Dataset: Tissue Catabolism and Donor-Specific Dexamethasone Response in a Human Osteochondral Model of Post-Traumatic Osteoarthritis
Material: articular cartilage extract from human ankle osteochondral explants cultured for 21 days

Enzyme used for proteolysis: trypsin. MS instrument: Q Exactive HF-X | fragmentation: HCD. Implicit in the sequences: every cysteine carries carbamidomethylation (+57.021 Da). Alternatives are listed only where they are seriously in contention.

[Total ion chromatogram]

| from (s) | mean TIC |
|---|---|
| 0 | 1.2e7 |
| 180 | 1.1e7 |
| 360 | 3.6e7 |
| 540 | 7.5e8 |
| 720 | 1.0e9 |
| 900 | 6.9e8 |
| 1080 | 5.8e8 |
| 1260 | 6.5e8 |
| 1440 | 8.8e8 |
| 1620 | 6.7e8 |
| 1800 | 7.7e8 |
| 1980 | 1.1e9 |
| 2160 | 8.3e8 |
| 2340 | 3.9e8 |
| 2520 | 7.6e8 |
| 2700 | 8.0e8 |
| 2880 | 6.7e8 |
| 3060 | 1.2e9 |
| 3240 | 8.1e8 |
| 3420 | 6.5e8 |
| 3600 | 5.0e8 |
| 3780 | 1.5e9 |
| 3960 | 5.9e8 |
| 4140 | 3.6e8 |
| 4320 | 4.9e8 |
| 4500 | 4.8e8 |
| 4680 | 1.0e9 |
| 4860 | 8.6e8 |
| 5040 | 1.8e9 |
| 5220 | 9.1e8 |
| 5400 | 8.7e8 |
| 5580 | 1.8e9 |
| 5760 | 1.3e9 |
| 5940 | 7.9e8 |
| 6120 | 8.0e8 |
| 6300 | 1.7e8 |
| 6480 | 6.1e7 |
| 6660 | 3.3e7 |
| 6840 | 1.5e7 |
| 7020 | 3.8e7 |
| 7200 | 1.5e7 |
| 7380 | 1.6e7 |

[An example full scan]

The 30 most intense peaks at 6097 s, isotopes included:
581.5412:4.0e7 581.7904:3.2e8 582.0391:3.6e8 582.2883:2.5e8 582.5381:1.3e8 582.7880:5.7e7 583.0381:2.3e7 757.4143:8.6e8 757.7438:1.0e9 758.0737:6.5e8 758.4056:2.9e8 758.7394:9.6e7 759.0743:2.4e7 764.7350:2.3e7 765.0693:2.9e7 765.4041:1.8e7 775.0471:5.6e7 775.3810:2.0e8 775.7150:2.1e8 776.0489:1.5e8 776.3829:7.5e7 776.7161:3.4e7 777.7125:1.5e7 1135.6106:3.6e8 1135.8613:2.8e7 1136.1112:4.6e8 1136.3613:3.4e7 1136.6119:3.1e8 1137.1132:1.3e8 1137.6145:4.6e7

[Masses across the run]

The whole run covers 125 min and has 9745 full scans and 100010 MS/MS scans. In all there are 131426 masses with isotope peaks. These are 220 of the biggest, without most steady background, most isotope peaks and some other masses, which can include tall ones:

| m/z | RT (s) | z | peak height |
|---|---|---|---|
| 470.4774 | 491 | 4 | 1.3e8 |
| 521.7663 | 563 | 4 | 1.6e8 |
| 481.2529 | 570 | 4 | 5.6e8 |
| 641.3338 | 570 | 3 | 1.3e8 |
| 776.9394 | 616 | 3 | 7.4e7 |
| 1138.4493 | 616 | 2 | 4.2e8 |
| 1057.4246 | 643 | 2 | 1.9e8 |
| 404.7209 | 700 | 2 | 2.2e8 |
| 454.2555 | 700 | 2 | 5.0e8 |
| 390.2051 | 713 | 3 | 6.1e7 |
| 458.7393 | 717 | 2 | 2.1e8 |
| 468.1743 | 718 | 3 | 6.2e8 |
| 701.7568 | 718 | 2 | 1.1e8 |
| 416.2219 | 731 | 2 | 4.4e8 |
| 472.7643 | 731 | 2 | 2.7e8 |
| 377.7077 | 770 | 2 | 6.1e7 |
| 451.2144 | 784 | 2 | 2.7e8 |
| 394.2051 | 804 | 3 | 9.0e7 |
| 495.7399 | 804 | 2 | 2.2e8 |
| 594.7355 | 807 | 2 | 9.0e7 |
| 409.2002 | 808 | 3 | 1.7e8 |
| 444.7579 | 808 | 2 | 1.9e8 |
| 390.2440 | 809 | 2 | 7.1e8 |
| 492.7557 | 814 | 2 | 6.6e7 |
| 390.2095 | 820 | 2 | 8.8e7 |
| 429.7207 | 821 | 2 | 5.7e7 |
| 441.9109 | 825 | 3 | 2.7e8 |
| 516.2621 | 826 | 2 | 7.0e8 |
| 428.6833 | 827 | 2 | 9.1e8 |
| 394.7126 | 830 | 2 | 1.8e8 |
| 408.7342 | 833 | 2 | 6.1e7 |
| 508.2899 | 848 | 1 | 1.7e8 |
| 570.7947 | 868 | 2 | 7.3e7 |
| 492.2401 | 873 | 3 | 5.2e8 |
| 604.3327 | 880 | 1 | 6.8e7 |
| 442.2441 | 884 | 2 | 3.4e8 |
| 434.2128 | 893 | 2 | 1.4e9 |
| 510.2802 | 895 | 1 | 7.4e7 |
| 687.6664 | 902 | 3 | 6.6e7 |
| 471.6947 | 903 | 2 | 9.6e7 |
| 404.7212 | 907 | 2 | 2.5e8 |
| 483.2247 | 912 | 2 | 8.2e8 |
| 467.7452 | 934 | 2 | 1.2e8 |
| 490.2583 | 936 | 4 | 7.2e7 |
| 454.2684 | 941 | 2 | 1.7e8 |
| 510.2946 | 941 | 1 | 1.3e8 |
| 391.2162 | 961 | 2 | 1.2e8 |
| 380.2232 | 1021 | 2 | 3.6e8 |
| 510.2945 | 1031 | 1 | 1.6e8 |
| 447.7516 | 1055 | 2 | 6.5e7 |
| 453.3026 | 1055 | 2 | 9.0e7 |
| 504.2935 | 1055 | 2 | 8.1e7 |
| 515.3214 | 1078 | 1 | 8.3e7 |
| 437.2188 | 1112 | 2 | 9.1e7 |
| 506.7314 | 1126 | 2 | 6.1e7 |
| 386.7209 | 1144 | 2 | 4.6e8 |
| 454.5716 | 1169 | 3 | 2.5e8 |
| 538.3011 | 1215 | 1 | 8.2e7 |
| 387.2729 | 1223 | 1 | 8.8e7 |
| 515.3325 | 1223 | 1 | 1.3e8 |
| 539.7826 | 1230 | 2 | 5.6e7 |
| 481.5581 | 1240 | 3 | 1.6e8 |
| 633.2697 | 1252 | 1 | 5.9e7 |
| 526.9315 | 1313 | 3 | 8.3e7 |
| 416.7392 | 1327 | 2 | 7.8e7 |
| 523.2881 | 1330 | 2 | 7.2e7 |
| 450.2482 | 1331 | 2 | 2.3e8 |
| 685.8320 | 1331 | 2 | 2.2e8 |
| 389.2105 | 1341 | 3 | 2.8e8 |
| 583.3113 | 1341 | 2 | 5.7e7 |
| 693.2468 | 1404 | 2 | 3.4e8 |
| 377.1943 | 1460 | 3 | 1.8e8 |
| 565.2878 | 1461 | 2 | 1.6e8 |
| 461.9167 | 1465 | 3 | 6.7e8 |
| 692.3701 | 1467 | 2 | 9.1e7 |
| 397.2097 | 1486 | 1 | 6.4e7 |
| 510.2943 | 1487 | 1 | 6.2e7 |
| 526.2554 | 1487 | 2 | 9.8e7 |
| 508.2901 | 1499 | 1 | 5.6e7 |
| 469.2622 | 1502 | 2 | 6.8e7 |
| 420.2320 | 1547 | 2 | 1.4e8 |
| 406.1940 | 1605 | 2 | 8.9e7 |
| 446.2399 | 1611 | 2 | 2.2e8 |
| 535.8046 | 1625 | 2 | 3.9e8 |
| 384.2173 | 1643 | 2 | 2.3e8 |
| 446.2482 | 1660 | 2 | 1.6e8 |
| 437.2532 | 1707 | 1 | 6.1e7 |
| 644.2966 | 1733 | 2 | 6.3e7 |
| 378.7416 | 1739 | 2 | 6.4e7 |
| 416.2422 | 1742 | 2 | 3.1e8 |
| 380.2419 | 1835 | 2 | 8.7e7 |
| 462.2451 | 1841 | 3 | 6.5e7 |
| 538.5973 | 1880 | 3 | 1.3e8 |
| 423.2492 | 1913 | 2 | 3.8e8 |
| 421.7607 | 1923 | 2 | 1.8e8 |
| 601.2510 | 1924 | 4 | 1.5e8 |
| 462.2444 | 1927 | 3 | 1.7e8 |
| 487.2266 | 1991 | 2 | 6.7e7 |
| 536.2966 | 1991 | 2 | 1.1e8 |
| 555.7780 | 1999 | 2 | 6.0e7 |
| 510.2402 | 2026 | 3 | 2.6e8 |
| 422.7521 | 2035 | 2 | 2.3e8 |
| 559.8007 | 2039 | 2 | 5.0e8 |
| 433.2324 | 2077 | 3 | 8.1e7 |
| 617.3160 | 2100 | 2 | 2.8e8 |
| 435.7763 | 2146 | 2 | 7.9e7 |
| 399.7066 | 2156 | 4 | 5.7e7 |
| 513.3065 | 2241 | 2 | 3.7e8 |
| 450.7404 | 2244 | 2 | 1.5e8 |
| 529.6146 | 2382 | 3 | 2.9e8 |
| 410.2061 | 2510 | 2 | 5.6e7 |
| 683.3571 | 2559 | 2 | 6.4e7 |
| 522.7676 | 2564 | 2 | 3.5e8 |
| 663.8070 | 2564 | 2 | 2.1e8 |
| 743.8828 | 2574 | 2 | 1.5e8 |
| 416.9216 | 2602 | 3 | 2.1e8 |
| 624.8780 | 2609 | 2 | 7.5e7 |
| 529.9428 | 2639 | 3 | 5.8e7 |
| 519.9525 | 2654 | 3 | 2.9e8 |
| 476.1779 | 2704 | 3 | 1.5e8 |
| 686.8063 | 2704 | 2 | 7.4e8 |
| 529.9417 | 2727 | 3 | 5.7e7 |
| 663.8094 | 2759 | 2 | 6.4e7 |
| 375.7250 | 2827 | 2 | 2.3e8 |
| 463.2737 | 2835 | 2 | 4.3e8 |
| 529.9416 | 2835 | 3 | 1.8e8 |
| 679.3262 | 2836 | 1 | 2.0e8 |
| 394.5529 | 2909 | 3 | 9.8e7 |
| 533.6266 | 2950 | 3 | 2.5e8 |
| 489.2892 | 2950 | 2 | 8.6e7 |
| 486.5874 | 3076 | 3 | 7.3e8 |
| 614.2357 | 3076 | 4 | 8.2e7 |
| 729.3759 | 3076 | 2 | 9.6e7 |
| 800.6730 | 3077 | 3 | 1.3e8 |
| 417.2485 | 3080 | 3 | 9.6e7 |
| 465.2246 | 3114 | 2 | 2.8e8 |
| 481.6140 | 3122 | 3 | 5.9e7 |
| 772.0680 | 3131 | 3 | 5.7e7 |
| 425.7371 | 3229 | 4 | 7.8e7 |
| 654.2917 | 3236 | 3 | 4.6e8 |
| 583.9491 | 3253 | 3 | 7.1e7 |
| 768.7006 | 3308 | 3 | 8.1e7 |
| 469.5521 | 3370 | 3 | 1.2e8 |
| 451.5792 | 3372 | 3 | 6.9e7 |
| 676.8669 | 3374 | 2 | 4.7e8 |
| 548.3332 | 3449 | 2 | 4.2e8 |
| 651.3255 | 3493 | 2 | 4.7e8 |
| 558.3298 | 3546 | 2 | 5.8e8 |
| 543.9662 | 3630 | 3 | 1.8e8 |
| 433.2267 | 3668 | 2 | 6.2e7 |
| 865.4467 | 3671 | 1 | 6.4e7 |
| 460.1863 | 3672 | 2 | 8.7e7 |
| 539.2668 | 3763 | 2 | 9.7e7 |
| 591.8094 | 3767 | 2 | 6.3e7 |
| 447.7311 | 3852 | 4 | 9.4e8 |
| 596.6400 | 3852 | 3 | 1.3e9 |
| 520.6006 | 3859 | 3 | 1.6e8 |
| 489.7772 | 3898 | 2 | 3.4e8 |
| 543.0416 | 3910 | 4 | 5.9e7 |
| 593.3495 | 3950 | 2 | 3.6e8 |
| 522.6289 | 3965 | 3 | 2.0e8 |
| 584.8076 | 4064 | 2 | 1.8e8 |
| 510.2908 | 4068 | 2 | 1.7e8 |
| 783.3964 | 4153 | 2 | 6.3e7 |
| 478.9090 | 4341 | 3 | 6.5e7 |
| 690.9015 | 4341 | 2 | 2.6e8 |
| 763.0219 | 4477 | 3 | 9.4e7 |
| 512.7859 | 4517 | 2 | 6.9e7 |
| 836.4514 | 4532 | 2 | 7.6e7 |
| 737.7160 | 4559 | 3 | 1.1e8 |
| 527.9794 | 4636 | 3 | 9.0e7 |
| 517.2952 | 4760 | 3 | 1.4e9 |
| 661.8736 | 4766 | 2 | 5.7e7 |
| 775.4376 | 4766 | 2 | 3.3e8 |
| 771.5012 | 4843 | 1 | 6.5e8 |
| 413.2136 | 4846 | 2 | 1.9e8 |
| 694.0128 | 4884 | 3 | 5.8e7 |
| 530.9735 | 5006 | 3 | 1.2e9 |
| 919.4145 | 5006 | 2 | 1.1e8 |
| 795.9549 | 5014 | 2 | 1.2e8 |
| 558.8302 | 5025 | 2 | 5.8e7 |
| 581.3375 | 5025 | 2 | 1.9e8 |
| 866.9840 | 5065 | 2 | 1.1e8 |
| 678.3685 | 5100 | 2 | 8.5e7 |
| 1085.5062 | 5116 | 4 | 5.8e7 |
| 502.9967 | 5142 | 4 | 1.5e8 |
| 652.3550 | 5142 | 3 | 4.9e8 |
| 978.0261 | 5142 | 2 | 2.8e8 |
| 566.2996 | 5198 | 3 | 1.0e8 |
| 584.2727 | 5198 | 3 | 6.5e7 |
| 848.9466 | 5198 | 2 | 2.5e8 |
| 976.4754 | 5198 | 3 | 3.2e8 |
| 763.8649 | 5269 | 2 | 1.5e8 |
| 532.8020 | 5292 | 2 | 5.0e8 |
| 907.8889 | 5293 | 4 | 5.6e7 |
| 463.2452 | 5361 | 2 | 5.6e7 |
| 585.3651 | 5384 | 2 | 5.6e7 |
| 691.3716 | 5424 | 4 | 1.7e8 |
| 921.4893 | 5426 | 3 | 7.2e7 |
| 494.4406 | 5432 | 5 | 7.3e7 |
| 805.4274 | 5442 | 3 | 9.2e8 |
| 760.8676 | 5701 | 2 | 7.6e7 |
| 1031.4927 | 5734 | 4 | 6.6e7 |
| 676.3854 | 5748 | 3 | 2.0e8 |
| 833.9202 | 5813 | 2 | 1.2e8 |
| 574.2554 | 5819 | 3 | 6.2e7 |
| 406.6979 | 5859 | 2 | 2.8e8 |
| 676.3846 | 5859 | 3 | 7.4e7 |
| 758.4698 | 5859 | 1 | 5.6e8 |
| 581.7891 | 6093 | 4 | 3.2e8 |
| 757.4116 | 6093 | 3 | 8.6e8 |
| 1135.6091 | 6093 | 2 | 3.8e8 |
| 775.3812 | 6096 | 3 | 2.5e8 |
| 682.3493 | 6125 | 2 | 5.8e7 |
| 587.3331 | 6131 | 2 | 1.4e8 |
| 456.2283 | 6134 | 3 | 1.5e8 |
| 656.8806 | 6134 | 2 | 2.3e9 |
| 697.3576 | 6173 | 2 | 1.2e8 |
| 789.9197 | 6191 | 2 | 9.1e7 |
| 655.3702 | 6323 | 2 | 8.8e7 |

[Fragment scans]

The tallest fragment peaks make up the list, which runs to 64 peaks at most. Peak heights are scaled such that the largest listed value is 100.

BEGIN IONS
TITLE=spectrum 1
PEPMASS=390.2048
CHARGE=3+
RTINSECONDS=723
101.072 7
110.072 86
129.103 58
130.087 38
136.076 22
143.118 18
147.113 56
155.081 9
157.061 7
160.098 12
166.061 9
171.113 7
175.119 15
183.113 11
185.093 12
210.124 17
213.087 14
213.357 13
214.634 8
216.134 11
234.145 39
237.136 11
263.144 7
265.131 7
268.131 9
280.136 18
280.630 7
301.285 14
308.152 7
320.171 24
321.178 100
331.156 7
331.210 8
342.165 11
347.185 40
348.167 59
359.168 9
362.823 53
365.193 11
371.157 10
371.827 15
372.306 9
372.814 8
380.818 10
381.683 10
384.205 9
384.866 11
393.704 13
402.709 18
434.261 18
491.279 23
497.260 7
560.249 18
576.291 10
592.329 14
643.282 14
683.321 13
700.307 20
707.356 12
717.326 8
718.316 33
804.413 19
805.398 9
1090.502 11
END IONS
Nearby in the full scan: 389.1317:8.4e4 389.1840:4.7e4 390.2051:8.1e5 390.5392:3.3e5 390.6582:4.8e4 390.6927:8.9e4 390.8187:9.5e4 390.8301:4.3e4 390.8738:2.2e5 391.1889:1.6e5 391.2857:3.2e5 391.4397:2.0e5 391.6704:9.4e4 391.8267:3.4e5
Candidate: QVHPDTGISSK (99%)
From: Histone H2B type 1-D (H2BC5, P58876) (or a close relative)
Interpreted peaks: 321.178 y3, 110.072 imm. H, 348.167 b3-NH3, 129.103 y1-H2O, 147.113 y1, 347.185 b3-H2O, 234.145 y2, 130.087 y1-NH3, 718.316 b7-NH3, 491.279 y5, 804.413 y8, 143.118 internal GI-CO, 402.709 y8^2+, 434.261 y4, 280.136 b5-H2O^2+, 560.249 b5-NH3, 210.124 b2-H2O, 592.329 y6, 213.087 internal PD, 393.704 y8-H2O^2+, 185.093 internal PD-CO, 707.356 y7, 237.136 y5-H2O^2+, 216.134 y2-H2O, 365.193 b3, 371.157 internal PDTG, 359.168 b7-H2O^2+, 384.205 precursor-H2O^3+, 717.326 b7-H2O, 101.072 a1, 171.113 internal GI, 280.630 b5-NH3^2+, 331.156 b6-NH3^2+

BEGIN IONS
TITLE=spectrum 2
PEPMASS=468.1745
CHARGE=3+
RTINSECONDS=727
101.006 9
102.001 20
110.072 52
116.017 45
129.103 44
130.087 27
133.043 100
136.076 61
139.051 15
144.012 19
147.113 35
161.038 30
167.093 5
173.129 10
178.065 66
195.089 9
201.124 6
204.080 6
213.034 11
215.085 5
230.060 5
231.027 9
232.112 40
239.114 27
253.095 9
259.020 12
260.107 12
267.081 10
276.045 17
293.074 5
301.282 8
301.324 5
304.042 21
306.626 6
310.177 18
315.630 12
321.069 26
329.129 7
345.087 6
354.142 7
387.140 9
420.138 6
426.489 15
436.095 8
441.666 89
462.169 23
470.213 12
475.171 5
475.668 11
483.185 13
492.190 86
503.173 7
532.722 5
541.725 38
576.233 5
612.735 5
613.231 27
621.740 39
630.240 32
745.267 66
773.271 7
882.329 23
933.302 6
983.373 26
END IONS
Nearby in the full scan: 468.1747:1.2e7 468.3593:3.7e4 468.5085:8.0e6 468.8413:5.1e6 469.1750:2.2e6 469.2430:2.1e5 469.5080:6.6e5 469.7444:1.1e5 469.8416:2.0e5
Candidate: CCVTHDCCYK (99%)
From: Phospholipase A2, membrane associated (PLA2G2A, P14555)
Interpreted peaks: 133.043 a1, 441.666 y6^2+, 492.190 y7^2+, 745.267 y5, 136.076 imm. Y, 110.072 imm. H, 129.103 y1-H2O, 232.112 internal CV-CO, 621.740 y9^2+, 541.725 y8^2+, 147.113 y1, 630.240 y4, 130.087 y1-NH3, 239.114 internal TH, 613.231 y9-NH3^2+, 983.373 y7, 321.069 b2, 462.169 precursor-H2O^3+, 882.329 y6, 310.177 y2, 483.185 y7-H2O^2+, 470.213 y3, 260.107 internal CV, 173.129 internal VT-CO, 253.095 internal HD, 387.140 b6^2+, 436.095 internal DCC, 773.271 b6, 503.173 b4-H2O, 354.142 internal THD, 933.302 b7, 420.138 b3, 201.124 internal VT, 532.722 y8-H2O^2+, 612.735 y9-H2O^2+, 293.074 a2

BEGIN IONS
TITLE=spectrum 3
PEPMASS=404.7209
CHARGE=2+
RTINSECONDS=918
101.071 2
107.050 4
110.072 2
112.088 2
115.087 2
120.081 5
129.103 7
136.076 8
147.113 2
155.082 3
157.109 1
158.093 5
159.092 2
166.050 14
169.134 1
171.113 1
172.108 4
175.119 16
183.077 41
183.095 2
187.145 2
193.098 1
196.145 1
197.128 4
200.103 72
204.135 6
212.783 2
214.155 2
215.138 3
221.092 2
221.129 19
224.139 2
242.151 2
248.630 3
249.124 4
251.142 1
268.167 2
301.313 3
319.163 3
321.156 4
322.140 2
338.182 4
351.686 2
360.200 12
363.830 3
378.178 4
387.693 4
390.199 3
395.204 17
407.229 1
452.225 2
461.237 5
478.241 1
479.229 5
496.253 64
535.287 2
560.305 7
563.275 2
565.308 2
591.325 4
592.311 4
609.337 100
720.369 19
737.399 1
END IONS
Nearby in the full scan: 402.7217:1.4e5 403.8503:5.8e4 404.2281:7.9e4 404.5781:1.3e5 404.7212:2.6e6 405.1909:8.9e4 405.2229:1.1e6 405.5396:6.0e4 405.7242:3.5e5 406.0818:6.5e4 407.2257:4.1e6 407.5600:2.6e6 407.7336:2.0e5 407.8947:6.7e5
Candidate: AQITGYR (99%)
From: Fibronectin (FN1, P02751)
Interpreted peaks: 609.337 y5, 200.103 b2, 496.253 y4, 183.077 b2-NH3, 720.369 y6-NH3, 395.204 y3, 175.119 y1, 360.200 y6-H2O^2+, 136.076 imm. Y, 479.229 y4-NH3, 158.093 y1-NH3, 378.178 y3-NH3, 591.325 y5-H2O, 592.311 y5-NH3, 321.156 y2-NH3, 338.182 y2, 172.108 a2, 197.128 internal IT-H2O, 248.630 y4^2+, 215.138 internal IT, 101.071 imm. Q, 214.155 internal QI-CO, 322.140 internal TGY, 187.145 internal IT-CO, 242.151 internal QI, 112.088 imm. R-NH3, 221.092 internal GY, 193.098 internal GY-CO, 737.399 y6, 157.109 y1-H2O, 478.241 y4-H2O

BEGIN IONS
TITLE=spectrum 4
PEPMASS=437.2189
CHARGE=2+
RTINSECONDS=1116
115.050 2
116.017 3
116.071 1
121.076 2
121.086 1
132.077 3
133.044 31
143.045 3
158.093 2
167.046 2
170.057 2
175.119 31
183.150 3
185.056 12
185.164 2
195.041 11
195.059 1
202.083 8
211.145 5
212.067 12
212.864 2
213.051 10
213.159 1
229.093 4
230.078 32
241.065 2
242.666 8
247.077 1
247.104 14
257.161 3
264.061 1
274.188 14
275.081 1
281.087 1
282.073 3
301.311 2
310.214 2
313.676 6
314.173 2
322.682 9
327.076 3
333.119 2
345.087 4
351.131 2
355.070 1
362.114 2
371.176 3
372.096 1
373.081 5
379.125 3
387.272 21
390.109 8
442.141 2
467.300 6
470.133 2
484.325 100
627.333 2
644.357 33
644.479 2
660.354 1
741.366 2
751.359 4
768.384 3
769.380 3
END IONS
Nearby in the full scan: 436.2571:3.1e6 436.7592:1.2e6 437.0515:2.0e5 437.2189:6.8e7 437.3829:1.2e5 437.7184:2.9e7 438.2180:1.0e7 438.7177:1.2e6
Candidate: DNCPLVR (99%)
From: Cartilage oligomeric matrix protein (COMP, P49747)
Interpreted peaks: 484.325 y4, 644.357 y5, 230.078 b2, 133.044 imm. C(cam), 175.119 y1, 387.272 y3, 274.188 y2, 212.067 b2-H2O, 213.051 b2-NH3, 322.682 y5^2+, 390.109 b3, 202.083 a2, 242.666 y4^2+, 467.300 y4-NH3, 373.081 b3-NH3, 211.145 internal PL, 257.161 y2-NH3, 371.176 internal CPL, 183.150 internal PL-CO, 158.093 y1-NH3, 362.114 a3, 627.333 y5-NH3, 310.214 internal PLV, 470.133 b4-NH3, 185.164 internal LV-CO, 741.366 y6-NH3, 275.081 internal NC, 213.159 internal LV, 372.096 b3-H2O

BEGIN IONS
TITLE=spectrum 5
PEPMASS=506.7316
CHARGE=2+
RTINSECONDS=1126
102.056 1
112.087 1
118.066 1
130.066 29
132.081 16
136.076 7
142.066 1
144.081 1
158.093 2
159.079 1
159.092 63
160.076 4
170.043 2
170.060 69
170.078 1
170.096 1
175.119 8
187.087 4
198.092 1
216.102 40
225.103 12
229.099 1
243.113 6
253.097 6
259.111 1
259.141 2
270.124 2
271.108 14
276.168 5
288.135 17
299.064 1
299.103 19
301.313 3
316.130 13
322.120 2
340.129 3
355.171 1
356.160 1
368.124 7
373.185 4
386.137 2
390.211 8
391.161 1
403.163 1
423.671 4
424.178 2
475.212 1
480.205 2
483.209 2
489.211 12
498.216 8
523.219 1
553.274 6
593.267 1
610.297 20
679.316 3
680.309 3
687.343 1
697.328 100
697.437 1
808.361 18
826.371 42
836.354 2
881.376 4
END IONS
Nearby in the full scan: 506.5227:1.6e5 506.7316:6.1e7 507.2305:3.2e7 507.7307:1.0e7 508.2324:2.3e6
Candidate: WESGYNTR (99%)
From: Lysozyme C (LYZ, P61626)
Interpreted peaks: 697.328 y6, 159.092 imm. W, 826.371 y7, 610.297 y5, 808.361 y7-H2O, 288.135 a2, 316.130 b2, 175.119 y1, 498.216 precursor-NH3^2+, 390.211 y3, 136.076 imm. Y, 553.274 y4, 276.168 y2, 373.185 y3-NH3, 679.316 y6-H2O, 259.141 y2-NH3, 158.093 y1-NH3, 593.267 y5-NH3, 102.056 imm. E, 112.087 imm. R-NH3, 403.163 b3

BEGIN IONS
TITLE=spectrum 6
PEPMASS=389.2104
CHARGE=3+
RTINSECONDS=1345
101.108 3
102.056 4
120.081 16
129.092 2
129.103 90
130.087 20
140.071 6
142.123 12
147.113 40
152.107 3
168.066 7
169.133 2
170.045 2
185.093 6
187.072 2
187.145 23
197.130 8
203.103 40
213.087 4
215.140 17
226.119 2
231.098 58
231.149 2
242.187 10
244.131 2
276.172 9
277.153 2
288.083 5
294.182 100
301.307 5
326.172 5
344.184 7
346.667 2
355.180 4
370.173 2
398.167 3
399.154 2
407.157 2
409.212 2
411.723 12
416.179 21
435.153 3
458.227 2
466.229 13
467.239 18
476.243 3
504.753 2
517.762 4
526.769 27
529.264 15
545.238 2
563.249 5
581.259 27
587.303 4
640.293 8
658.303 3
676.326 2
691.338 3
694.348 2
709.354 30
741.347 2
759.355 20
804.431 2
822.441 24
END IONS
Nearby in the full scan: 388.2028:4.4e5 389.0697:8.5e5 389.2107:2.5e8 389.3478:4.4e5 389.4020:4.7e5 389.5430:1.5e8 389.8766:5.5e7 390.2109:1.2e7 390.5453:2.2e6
Candidate: ITEIKDGDFK (99%)
From: Decorin (DCN, P07585)
Interpreted peaks: 294.182 y2, 129.103 y1-H2O, 231.098 internal TE, 203.103 internal TE-CO, 147.113 y1, 709.354 y6, 581.259 y5, 526.769 y9^2+, 822.441 y7, 187.145 a2, 416.179 internal KDGD, 130.087 y1-NH3, 467.239 y8-H2O^2+, 215.140 b2, 120.081 imm. F, 466.229 y4, 411.723 y7^2+, 242.187 internal IK, 276.172 y2-H2O, 197.130 b2-H2O, 344.184 b3, 563.249 y5-H2O, 288.083 internal DGD, 326.172 b3-H2O, 213.087 internal TE-H2O, 355.180 y6^2+, 517.762 y9-H2O^2+, 102.056 imm. E, 101.108 imm. K, 691.338 y6-H2O, 476.243 y8^2+, 435.153 internal DGDF, 346.667 y6-NH3^2+, 244.131 internal KD, 804.431 y7-H2O, 277.153 y2-NH3, 409.212 y3

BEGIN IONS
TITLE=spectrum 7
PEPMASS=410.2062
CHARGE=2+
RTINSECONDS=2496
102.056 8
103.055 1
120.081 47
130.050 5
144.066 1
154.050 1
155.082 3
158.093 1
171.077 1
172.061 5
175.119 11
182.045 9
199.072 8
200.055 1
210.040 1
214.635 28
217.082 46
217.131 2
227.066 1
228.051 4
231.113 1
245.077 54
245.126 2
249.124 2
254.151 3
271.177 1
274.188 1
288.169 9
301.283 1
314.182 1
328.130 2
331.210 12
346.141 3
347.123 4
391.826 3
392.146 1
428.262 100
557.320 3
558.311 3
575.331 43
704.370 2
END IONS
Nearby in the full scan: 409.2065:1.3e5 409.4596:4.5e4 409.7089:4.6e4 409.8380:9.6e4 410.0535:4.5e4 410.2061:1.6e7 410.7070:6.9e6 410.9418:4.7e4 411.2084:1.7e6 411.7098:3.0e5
Candidate: DEFPGVR (99%)
From: Aggrecan core protein (ACAN, P16112)
Interpreted peaks: 428.262 y4, 245.077 b2, 120.081 imm. F, 217.082 a2, 575.331 y5, 214.635 y4^2+, 331.210 y3, 175.119 y1, 288.169 y5^2+, 102.056 imm. E, 254.151 internal PGV, 155.082 internal PG, 704.370 y6, 227.066 b2-H2O, 158.093 y1-NH3, 392.146 b3, 274.188 y2, 314.182 y3-NH3

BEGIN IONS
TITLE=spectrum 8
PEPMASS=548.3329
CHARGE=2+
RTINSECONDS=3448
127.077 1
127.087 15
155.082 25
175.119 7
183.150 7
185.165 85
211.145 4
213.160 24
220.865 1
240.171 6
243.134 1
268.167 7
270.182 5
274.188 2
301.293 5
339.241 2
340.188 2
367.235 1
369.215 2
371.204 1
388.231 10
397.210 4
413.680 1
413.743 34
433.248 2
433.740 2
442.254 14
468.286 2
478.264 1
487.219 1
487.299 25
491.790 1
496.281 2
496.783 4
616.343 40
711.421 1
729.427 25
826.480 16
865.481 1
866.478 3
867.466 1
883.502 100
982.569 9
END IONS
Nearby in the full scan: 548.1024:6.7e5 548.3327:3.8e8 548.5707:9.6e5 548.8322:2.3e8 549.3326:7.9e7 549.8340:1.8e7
Candidate: IVGPLEVNVR (99%)
From: Cartilage intermediate layer protein 1 (CILP, O75339)
Interpreted peaks: 883.502 y8, 185.165 a2, 616.343 y5, 413.743 y7^2+, 155.082 internal GP, 487.299 y4, 729.427 y6, 213.160 b2, 826.480 y7, 127.087 internal GP-CO, 442.254 y8^2+, 388.231 y3, 982.569 y9, 183.150 internal PL-CO, 175.119 y1, 268.167 internal GPL, 270.182 b3, 211.145 internal PL, 397.210 internal GPLE, 866.478 y8-NH3, 340.188 internal PLE, 274.188 y2, 433.740 y8-NH3^2+, 339.241 a4, 433.248 y8-H2O^2+, 371.204 y3-NH3, 491.790 y9^2+, 243.134 internal LE, 711.421 y6-H2O, 367.235 b4

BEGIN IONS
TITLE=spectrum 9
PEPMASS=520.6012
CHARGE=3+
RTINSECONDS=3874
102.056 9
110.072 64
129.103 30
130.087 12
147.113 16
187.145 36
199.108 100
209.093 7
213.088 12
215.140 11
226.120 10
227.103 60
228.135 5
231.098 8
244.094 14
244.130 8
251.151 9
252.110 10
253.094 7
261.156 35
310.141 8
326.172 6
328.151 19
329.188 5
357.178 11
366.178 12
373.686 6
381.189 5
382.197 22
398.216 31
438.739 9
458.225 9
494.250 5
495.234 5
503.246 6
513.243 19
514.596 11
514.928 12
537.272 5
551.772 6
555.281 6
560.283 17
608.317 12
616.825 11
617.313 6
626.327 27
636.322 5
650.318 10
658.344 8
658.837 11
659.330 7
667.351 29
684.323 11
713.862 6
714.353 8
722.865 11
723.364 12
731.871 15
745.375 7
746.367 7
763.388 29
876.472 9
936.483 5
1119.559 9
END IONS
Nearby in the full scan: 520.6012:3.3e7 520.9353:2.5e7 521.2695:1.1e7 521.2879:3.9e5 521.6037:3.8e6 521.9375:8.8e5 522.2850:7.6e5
Candidate: EPTLNKVLDACDGK (85%); or something else (15%)
From: Cilia- and flagella-associated protein 43 (CFAP43, Q8NDM7)
Interpreted peaks: 199.108 a2, 227.103 b2, 187.145 internal TL-CO, 129.103 y1-H2O, 667.351 y12^2+, 328.151 b3, 560.283 y10^2+, 147.113 y1, 608.317 y11-NH3^2+, 130.087 y1-NH3, 514.928 precursor-NH3^3+, 514.596 precursor-H2O^3+, 616.825 y11^2+, 215.140 internal TL, 658.837 y12-NH3^2+, 102.056 a1, 1119.559 y10, 310.141 b3-H2O, 658.344 y12-H2O^2+, 231.098 y4-H2O^2+, 209.093 b2-H2O, 551.772 y10-NH3^2+, 503.246 y9^2+, 555.281 b5, 494.250 y9-H2O^2+, 228.135 internal LN, 537.272 b5-H2O

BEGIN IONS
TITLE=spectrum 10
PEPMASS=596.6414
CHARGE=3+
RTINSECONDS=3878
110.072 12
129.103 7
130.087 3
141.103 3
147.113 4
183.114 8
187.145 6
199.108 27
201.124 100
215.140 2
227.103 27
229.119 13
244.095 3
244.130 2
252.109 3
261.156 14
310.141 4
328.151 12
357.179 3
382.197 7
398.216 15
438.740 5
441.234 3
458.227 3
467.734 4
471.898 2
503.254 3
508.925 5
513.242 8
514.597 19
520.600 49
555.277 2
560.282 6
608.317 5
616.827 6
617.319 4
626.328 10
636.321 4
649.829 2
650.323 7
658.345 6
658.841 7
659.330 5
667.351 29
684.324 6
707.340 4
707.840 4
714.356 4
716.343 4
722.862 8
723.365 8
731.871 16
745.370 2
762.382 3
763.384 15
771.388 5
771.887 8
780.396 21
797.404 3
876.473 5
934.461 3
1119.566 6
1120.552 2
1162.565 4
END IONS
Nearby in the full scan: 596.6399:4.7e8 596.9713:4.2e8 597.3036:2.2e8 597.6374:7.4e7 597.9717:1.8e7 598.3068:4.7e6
Candidate: DLPETLNELHLDHNK (99%)
From: Biglycan (BGN, P21810)
Interpreted peaks: 201.124 a2, 520.600 y13^3+, 667.351 y11^2+, 199.108 internal PE-CO, 227.103 internal PE, 780.396 y13^2+, 731.871 y12^2+, 398.216 y3, 763.384 y6, 261.156 y2, 229.119 b2, 328.151 internal PET, 110.072 imm. H, 626.328 y5, 513.242 y4, 723.365 y12-H2O^2+ M+1, 771.887 y13-NH3^2+, 722.862 y12-H2O^2+, 658.841 y11-NH3^2+, 129.103 y1-H2O, 382.197 y6^2+, 560.282 y9^2+, 187.145 internal TL-CO, 616.827 y10^2+, 1119.566 y9, 658.345 y11-H2O^2+, 684.324 internal PETLNE, 771.388 y13-H2O^2+, 608.317 y5-H2O, 438.740 y7^2+, 876.473 y7, 147.113 y1, 1162.565 b10, 310.141 internal PET-H2O, 130.087 y1-NH3, 252.109 internal HN, 441.234 internal LPET, 244.095 internal NE, 357.179 internal LNE, 458.227 internal ETLN, 555.277 internal PETLN, 745.370 y6-H2O, 244.130 y2-NH3, 215.140 internal TL

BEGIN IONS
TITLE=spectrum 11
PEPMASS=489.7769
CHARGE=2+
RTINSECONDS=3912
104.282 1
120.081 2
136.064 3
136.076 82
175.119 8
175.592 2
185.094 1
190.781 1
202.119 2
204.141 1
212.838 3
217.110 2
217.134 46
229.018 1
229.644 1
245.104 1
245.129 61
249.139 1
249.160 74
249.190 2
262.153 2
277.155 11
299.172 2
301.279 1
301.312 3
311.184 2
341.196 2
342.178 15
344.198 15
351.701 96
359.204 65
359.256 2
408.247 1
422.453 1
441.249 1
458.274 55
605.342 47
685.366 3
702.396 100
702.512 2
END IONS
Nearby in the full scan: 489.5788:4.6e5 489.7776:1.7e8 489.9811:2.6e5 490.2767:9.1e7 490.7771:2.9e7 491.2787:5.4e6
Candidate: YLPFVPSR (99%)
From: Fibromodulin (FMOD, Q06828)
Interpreted peaks: 702.396 y6, 351.701 y6^2+, 136.076 imm. Y, 249.160 a2, 359.204 y3, 245.129 internal PF, 458.274 y4, 605.342 y5, 217.134 internal PF-CO, 344.198 internal PFV, 342.178 y3-NH3, 277.155 b2, 175.119 y1, 685.366 y6-NH3, 120.081 imm. F, 341.196 y3-H2O, 262.153 y2, 441.249 y4-NH3, 408.247 y7^2+, 229.644 y4^2+, 185.094 internal PS

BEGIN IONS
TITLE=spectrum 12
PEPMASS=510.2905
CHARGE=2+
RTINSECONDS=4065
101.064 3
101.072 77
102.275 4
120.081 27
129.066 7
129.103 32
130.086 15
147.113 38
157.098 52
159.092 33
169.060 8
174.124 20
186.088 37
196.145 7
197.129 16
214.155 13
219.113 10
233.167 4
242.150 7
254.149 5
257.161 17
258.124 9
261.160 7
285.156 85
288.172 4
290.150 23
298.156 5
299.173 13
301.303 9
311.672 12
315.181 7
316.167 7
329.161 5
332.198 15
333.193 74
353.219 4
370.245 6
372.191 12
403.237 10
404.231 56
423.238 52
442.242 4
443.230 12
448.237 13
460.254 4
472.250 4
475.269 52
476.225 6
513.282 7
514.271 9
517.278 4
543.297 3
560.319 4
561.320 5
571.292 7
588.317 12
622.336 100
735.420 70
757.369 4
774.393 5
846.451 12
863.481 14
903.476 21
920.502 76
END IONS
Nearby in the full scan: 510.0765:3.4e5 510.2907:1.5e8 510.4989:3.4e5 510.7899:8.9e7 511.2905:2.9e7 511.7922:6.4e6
Candidate: VGQIFAAWK (85%); or VGQLFAAWK (15%)
Mass alone cannot separate the I and L versions.
From: Hyaluronan and proteoglycan link protein 1 (HAPLN1, P10915) (or a close relative)
Interpreted peaks, assuming the first: 622.336 y5, 285.156 b3, 101.072 imm. Q, 920.502 y8, 333.193 y2, 735.420 y6, 404.231 y3, 157.098 b2, 475.269 y4, 147.113 y1, 186.088 internal GQ, 159.092 imm. W, 129.103 a2, 120.081 imm. F, 290.150 internal FAA, 903.476 y8-NH3, 257.161 a3, 332.198 internal IFA, 130.086 y1-NH3, 863.481 y7, 214.155 internal QI-CO, 299.173 internal GQI, 311.672 y5^2+, 846.451 y7-NH3, 219.113 internal FA, 403.237 internal IFAA, 258.124 internal AW, 242.150 internal QI, 261.160 internal IF, 316.167 y2-NH3, 315.181 y2-H2O, 329.161 internal AAW, 233.167 internal IF-CO, 460.254 internal QIFA

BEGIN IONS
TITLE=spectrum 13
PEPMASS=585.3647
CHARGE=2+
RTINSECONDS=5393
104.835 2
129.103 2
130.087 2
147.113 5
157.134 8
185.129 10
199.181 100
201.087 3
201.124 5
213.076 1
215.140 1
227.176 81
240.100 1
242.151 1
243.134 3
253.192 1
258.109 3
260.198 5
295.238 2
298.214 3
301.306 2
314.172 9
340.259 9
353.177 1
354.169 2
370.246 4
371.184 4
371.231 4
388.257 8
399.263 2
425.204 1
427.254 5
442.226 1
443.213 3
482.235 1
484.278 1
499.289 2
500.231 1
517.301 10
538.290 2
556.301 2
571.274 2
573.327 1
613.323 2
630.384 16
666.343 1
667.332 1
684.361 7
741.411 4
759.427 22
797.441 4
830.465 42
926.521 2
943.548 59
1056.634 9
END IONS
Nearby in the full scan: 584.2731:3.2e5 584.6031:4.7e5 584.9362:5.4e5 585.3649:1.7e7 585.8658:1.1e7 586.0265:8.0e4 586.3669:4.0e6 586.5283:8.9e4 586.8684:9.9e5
Candidate: ILLAELEQLK (99%)
From: Vimentin (VIM, P08670)
Interpreted peaks: 199.181 a2, 227.176 b2, 943.548 y8, 830.465 y7, 759.427 y6, 630.384 y5, 517.301 y4, 185.129 internal LA, 1056.634 y9, 314.172 internal LAE, 340.259 b3, 388.257 y3, 157.134 internal LA-CO, 147.113 y1, 427.254 internal LLAE, 260.198 y2, 370.246 y3-H2O, 371.231 y3-NH3, 741.411 y6-H2O, 201.087 internal AE, 258.109 internal EQ, 243.134 internal EL, 298.214 internal LLA, 443.213 internal AELE, 499.289 y4-H2O, 130.087 y1-NH3, 129.103 y1-H2O, 926.521 y8-NH3, 215.140 internal EL-CO, 484.278 internal LEQL, 240.100 internal EQ-H2O, 242.151 internal QL

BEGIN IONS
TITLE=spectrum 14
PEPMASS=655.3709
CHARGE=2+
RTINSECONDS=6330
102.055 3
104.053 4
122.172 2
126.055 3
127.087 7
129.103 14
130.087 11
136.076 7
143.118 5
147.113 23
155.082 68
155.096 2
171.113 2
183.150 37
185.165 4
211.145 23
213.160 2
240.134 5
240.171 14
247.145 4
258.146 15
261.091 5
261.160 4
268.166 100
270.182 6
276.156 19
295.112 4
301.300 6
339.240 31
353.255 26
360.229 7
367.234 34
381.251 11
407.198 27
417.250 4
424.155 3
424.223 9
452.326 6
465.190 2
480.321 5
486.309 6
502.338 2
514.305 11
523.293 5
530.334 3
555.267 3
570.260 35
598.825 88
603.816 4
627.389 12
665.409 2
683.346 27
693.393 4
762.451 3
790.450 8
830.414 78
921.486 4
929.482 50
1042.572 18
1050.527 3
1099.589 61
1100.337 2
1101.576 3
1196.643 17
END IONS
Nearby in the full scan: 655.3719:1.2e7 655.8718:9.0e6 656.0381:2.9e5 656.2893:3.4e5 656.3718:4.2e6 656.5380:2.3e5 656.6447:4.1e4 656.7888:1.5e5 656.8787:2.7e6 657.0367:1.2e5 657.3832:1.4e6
Candidate: LPGLVFLYMEK (99%)
From: Prolargin (PRELP, P51888)
Interpreted peaks: 268.166 b3, 598.825 y10^2+, 830.414 y6, 155.082 internal PG, 1099.589 y9, 929.482 y7, 183.150 a2, 570.260 y4, 367.234 internal PGLV, 407.198 y3, 683.346 y5, 353.255 a4, 147.113 y1, 211.145 b2, 276.156 y2, 1042.572 y8, 1196.643 y10, 258.146 y2-H2O, 129.103 y1-H2O, 240.171 a3, 627.389 b6, 514.305 internal PGLVF, 381.251 b4, 130.087 y1-NH3, 424.223 internal FLY, 360.229 internal LVF, 136.076 imm. Y, 127.087 internal PG-CO, 270.182 internal GLV, 452.326 a5, 480.321 b5, 261.091 internal ME, 143.118 internal GL-CO, 523.293 internal VFLY, 104.053 imm. M, 247.145 internal VF, 185.165 internal LV-CO, 261.160 internal FL, 417.250 internal GLVF, 295.112 internal YM, 102.055 imm. E, 424.155 internal YME, 555.267 internal FLYM, 213.160 internal LV, 171.113 internal GL

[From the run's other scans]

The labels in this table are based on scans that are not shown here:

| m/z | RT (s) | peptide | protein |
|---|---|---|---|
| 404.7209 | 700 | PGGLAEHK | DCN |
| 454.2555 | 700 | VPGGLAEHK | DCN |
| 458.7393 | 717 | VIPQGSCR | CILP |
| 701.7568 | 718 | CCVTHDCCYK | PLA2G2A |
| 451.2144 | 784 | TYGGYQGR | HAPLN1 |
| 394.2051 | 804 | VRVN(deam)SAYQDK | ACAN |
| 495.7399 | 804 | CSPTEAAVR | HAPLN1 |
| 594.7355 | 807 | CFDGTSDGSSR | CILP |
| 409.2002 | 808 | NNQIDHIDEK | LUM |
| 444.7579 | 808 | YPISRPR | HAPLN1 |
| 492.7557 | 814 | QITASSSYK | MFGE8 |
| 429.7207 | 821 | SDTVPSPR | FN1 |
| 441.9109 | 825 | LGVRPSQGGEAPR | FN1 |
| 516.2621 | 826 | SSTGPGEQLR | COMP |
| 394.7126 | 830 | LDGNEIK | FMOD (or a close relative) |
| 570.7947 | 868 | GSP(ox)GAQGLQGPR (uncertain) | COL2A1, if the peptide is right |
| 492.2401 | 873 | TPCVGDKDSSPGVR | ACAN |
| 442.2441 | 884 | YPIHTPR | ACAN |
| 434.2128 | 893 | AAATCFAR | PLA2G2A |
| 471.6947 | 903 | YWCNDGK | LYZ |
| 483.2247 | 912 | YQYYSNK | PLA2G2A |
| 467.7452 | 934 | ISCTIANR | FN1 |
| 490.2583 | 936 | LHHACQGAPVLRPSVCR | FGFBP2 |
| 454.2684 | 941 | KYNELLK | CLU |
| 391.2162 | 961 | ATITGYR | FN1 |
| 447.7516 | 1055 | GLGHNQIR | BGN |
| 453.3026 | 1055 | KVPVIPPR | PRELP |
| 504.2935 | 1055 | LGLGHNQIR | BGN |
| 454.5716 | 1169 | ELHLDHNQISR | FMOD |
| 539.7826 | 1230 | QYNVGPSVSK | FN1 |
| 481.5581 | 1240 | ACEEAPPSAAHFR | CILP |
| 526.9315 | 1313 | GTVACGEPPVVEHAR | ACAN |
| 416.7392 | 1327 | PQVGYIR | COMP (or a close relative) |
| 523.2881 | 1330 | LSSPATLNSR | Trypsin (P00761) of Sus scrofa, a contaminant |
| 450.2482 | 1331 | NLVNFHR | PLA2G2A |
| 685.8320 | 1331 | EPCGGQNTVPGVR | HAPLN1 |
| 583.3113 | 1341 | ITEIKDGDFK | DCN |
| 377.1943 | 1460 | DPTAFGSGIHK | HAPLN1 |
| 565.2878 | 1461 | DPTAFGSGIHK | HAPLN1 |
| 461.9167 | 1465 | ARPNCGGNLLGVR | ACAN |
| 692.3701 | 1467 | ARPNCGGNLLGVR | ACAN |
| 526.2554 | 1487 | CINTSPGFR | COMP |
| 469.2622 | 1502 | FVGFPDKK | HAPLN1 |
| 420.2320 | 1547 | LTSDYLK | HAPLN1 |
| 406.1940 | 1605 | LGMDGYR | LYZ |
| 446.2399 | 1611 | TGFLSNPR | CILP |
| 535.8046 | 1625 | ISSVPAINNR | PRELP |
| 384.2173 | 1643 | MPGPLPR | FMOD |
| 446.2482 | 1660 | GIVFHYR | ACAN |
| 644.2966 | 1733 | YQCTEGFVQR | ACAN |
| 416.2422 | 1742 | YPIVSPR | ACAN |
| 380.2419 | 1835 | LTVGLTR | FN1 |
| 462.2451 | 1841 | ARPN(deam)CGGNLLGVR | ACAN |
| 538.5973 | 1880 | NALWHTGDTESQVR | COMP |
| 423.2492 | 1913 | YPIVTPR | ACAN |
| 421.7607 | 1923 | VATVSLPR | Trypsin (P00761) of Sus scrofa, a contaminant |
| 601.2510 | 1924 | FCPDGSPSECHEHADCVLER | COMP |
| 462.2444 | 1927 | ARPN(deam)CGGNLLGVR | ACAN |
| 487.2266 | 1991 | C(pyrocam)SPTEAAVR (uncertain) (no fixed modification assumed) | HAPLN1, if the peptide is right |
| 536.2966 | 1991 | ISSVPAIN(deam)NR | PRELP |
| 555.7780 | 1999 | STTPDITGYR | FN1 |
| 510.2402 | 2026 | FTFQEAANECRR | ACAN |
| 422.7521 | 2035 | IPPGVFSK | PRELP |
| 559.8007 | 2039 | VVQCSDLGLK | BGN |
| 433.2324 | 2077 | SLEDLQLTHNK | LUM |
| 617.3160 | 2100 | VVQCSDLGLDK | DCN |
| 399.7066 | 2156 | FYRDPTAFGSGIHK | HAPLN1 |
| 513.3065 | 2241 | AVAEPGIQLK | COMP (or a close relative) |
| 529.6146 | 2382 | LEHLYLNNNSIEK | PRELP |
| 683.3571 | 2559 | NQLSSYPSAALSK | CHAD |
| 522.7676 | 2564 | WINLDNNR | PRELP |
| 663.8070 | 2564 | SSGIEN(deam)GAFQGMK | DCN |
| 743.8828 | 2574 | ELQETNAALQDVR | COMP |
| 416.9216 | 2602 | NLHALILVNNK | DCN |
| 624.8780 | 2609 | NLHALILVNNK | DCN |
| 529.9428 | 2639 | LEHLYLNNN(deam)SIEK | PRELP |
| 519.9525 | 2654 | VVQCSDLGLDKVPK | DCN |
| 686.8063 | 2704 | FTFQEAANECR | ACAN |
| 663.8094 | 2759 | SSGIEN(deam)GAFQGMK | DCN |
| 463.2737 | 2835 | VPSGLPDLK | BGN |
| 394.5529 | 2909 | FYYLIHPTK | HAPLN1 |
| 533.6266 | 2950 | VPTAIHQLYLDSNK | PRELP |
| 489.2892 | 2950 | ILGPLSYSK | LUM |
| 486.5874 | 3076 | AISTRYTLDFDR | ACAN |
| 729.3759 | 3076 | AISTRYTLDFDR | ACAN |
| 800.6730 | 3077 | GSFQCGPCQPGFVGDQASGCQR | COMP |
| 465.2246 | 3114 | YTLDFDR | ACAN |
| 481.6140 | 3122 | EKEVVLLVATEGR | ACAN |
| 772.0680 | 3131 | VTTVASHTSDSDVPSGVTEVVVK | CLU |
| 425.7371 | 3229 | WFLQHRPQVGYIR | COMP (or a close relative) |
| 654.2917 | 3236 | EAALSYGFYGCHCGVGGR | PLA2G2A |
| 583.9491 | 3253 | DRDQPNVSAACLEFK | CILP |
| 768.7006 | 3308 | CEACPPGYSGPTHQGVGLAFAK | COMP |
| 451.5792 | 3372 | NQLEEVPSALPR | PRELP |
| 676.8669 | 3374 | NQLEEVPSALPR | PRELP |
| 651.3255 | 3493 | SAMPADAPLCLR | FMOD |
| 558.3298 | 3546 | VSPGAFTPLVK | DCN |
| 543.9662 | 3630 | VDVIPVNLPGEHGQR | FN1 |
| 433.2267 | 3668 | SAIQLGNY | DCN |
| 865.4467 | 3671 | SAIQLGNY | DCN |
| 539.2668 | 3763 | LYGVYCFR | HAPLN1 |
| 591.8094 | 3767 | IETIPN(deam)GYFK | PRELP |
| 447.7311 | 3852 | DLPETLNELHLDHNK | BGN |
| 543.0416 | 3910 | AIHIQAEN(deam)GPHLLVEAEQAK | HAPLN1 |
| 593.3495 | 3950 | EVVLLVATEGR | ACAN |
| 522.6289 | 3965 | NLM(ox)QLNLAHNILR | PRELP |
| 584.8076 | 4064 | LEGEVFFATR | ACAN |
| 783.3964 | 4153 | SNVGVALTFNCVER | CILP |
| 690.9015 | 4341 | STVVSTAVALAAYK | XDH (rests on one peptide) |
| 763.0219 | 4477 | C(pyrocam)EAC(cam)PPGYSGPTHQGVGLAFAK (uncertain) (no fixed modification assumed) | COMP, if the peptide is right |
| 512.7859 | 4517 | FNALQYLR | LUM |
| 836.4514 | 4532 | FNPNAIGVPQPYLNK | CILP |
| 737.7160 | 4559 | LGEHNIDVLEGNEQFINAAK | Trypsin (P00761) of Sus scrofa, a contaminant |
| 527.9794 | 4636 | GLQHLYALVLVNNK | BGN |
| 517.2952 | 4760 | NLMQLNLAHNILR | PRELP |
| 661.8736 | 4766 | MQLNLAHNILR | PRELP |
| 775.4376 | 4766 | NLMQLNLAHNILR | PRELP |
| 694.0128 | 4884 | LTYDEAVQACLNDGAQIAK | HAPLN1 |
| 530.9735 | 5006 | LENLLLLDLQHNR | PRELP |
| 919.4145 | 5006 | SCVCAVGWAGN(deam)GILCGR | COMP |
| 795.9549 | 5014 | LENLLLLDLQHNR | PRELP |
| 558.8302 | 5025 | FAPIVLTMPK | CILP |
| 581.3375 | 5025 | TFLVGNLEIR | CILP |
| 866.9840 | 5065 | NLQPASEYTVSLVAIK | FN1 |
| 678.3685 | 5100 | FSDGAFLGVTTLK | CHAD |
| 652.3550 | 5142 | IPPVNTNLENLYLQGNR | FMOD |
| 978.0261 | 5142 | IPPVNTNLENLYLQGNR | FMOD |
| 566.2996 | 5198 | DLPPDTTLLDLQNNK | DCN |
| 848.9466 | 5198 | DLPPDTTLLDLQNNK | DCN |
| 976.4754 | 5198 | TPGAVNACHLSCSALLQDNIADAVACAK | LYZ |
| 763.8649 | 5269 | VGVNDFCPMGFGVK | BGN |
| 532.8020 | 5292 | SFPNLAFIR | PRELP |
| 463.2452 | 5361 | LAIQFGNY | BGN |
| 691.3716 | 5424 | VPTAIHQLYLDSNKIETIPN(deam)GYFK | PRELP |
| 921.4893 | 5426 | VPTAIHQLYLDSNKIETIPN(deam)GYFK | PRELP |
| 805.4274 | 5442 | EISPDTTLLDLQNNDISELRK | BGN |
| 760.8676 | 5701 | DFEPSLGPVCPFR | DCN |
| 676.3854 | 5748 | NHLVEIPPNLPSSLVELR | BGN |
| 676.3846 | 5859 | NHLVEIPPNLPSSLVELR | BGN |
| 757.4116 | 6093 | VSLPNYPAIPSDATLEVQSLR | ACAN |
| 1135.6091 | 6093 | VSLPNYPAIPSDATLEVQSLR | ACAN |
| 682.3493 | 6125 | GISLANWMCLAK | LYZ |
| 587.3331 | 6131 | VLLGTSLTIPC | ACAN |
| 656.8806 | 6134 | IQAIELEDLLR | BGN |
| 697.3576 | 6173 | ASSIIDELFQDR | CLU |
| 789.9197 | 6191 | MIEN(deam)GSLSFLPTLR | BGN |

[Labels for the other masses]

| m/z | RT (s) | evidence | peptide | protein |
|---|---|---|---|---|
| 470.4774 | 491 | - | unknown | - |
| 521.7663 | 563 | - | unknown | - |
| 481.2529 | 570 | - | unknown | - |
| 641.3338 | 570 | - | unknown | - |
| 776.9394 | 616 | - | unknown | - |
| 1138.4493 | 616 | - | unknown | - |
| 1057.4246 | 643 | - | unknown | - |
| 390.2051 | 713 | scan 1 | QVHPDTGISSK | H2BC5 (or a close relative) |
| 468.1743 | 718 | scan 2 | CCVTHDCCYK | PLA2G2A |
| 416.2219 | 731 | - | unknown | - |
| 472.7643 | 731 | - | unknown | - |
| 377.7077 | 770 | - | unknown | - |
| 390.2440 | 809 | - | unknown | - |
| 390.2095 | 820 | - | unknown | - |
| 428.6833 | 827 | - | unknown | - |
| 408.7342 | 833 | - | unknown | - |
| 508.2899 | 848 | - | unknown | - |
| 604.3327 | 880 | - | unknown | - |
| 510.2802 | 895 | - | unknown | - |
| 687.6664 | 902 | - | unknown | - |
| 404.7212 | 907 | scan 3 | AQITGYR | FN1 |
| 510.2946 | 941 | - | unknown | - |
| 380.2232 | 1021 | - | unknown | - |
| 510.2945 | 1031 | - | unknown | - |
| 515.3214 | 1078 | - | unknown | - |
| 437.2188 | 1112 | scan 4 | DNCPLVR | COMP |
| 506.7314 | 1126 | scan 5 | WESGYNTR | LYZ |
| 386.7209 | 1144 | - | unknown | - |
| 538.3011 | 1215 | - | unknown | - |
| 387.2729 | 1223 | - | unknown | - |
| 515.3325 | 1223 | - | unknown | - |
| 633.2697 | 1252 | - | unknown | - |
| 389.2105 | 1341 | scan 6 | ITEIKDGDFK | DCN |
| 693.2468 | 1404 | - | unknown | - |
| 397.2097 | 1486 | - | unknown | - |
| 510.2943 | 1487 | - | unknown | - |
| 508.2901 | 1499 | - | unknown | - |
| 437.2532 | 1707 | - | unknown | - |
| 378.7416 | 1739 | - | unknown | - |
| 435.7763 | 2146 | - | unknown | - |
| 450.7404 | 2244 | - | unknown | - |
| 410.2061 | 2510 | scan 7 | DEFPGVR | ACAN |
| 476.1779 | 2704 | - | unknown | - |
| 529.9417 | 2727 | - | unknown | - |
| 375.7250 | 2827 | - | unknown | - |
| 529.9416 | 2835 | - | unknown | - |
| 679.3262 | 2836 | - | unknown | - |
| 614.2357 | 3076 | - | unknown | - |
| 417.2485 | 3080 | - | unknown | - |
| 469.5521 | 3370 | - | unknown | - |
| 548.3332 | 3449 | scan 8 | IVGPLEVNVR | CILP |
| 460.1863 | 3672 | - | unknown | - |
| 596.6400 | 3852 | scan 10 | DLPETLNELHLDHNK | BGN |
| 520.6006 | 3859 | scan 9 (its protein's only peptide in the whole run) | EPTLNKVLDACDGK | CFAP43 (rests on one peptide) |
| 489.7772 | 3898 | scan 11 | YLPFVPSR | FMOD |
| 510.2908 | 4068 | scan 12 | VGQIFAAWK | HAPLN1 (or a close relative) |
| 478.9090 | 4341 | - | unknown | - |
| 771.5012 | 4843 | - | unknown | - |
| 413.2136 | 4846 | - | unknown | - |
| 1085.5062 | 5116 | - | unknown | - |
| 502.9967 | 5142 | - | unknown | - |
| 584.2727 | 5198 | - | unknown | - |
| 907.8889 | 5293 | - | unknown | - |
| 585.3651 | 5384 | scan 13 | ILLAELEQLK | VIM |
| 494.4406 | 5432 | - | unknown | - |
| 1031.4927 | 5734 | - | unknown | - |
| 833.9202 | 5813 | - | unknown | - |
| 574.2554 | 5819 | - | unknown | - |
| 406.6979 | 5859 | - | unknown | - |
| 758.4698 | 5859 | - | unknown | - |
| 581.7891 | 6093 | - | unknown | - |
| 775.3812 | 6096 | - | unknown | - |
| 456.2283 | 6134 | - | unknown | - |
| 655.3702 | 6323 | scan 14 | LPGLVFLYMEK | PRELP |

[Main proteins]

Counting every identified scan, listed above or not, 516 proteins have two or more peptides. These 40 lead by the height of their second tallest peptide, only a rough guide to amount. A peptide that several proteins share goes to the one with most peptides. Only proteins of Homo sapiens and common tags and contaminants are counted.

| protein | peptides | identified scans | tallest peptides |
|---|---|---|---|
| Biglycan (BGN, P21810) | 64 | 774 | 2.3e9 1.3e9 9.2e8 |
| Prolargin (PRELP, P51888) | 90 | 1007 | 1.4e9 1.2e9 5.0e8 |
| Phospholipase A2, membrane associated (PLA2G2A, P14555) | 35 | 175 | 1.4e9 8.2e8 6.2e8 |
| Aggrecan core protein (ACAN, P16112) | 124 | 1303 | 8.6e8 7.4e8 7.3e8 |
| Decorin (DCN, P07585) | 69 | 614 | 5.8e8 5.0e8 2.9e8 |
| Fibromodulin (FMOD, Q06828) | 46 | 392 | 4.9e8 4.7e8 3.4e8 |
| Cartilage oligomeric matrix protein (COMP, P49747) | 87 | 841 | 7.0e8 3.7e8 1.5e8 |
| Fibronectin (FN1, P02751) | 152 | 651 | 2.7e8 2.5e8 1.8e8 |
| Cartilage intermediate layer protein 1 (CILP, O75339) | 104 | 582 | 4.2e8 2.2e8 2.1e8 |
| Hyaluronan and proteoglycan link protein 1 (HAPLN1, P10915) | 56 | 470 | 2.7e8 2.2e8 2.2e8 |
| Clusterin (CLU, P10909) | 33 | 440 | 1.7e8 1.2e8 1.1e8 |
| Trypsin (P00761, Sus scrofa), a common contaminant | 7 | 51 | 1.8e8 1.1e8 7.2e7 |
| Lysozyme C (LYZ, P61626) | 19 | 105 | 3.2e8 9.6e7 8.9e7 |
| Lumican (LUM, P51884) | 23 | 124 | 1.7e8 8.6e7 8.1e7 |
| Chondroadherin (CHAD, O15335) | 28 | 118 | 9.8e7 8.5e7 6.4e7 |
| Collagen alpha-1(II) chain (COL2A1, P02458) | 37 | 104 | 7.3e7 5.5e7 4.3e7 |
| Histone H2B type 1-D (H2BC5, P58876) (or a close relative) | 6 | 17 | 6.1e7 5.5e7 5.6e6 |
| Lactadherin (MFGE8, Q08431) | 28 | 94 | 6.6e7 4.8e7 3.9e7 |
| Vimentin (VIM, P08670) | 48 | 234 | 5.6e7 4.3e7 3.9e7 |
| Mimecan (OGN, P20774) | 18 | 76 | 5.2e7 3.7e7 3.0e7 |
| Glyceraldehyde-3-phosphate dehydrogenase (GAPDH, P04406) | 21 | 67 | 4.2e7 3.7e7 1.4e7 |
| Superoxide dismutase [Mn], mitochondrial (SOD2, P04179) | 13 | 28 | 4.5e7 3.1e7 1.4e7 |
| Angiogenin (ANG, P03950) | 13 | 64 | 3.5e7 2.9e7 1.6e7 |
| Histone H2A type 1-D (H2AC7, P20671) (or a close relative) | 6 | 10 | 2.7e7 2.5e7 1.8e7 |
| Histone H3.3 (H3-3A, P84243) (or a close relative) | 4 | 6 | 2.8e7 2.1e7 1.3e7 |
| Asporin (ASPN, Q9BXN1) | 18 | 38 | 3.5e7 2.0e7 1.1e7 |
| Sushi repeat-containing protein SRPX2 (SRPX2, O60687) | 27 | 97 | 2.6e7 1.9e7 1.5e7 |
| Fibroblast growth factor-binding protein 2 (FGFBP2, Q9BYJ0) | 19 | 75 | 7.2e7 1.8e7 8.7e6 |
| Thrombospondin-1 (THBS1, P07996) | 44 | 127 | 2.5e7 1.5e7 1.4e7 |
| Alpha-enolase (ENO1, P06733) | 19 | 40 | 1.6e7 1.5e7 1.1e7 |
| Annexin A5 (ANXA5, P08758) | 20 | 57 | 1.4e7 1.4e7 8.3e6 |
| Pyruvate kinase PKM (PKM, P14618) | 27 | 75 | 1.6e7 1.3e7 9.5e6 |
| Annexin A2 (ANXA2, P07355) | 22 | 60 | 1.5e7 1.3e7 1.0e7 |
| Collagen alpha-3(VI) chain (COL6A3, P12111) | 85 | 160 | 1.6e7 1.2e7 6.7e6 |
| Cartilage intermediate layer protein 2 (CILP2, Q8IUL8) | 33 | 82 | 1.3e7 1.2e7 9.9e6 |
| Extracellular superoxide dismutase [Cu-Zn] (SOD3, P08294) | 13 | 33 | 3.3e7 1.2e7 9.7e6 |
| C-type lectin domain family 3 member A (CLEC3A, O75596) | 8 | 19 | 1.8e7 1.2e7 7.2e6 |
| Matrilin-3 (MATN3, O15232) | 23 | 68 | 1.8e7 1.1e7 8.6e6 |
| Keratin, type II cytoskeletal 1 (KRT1, P04264), a common contaminant | 33 | 68 | 2.6e7 1.0e7 9.6e6 |
| Histone H4 (H4C1, P62805) | 8 | 19 | 1.2e7 1.0e7 8.9e6 |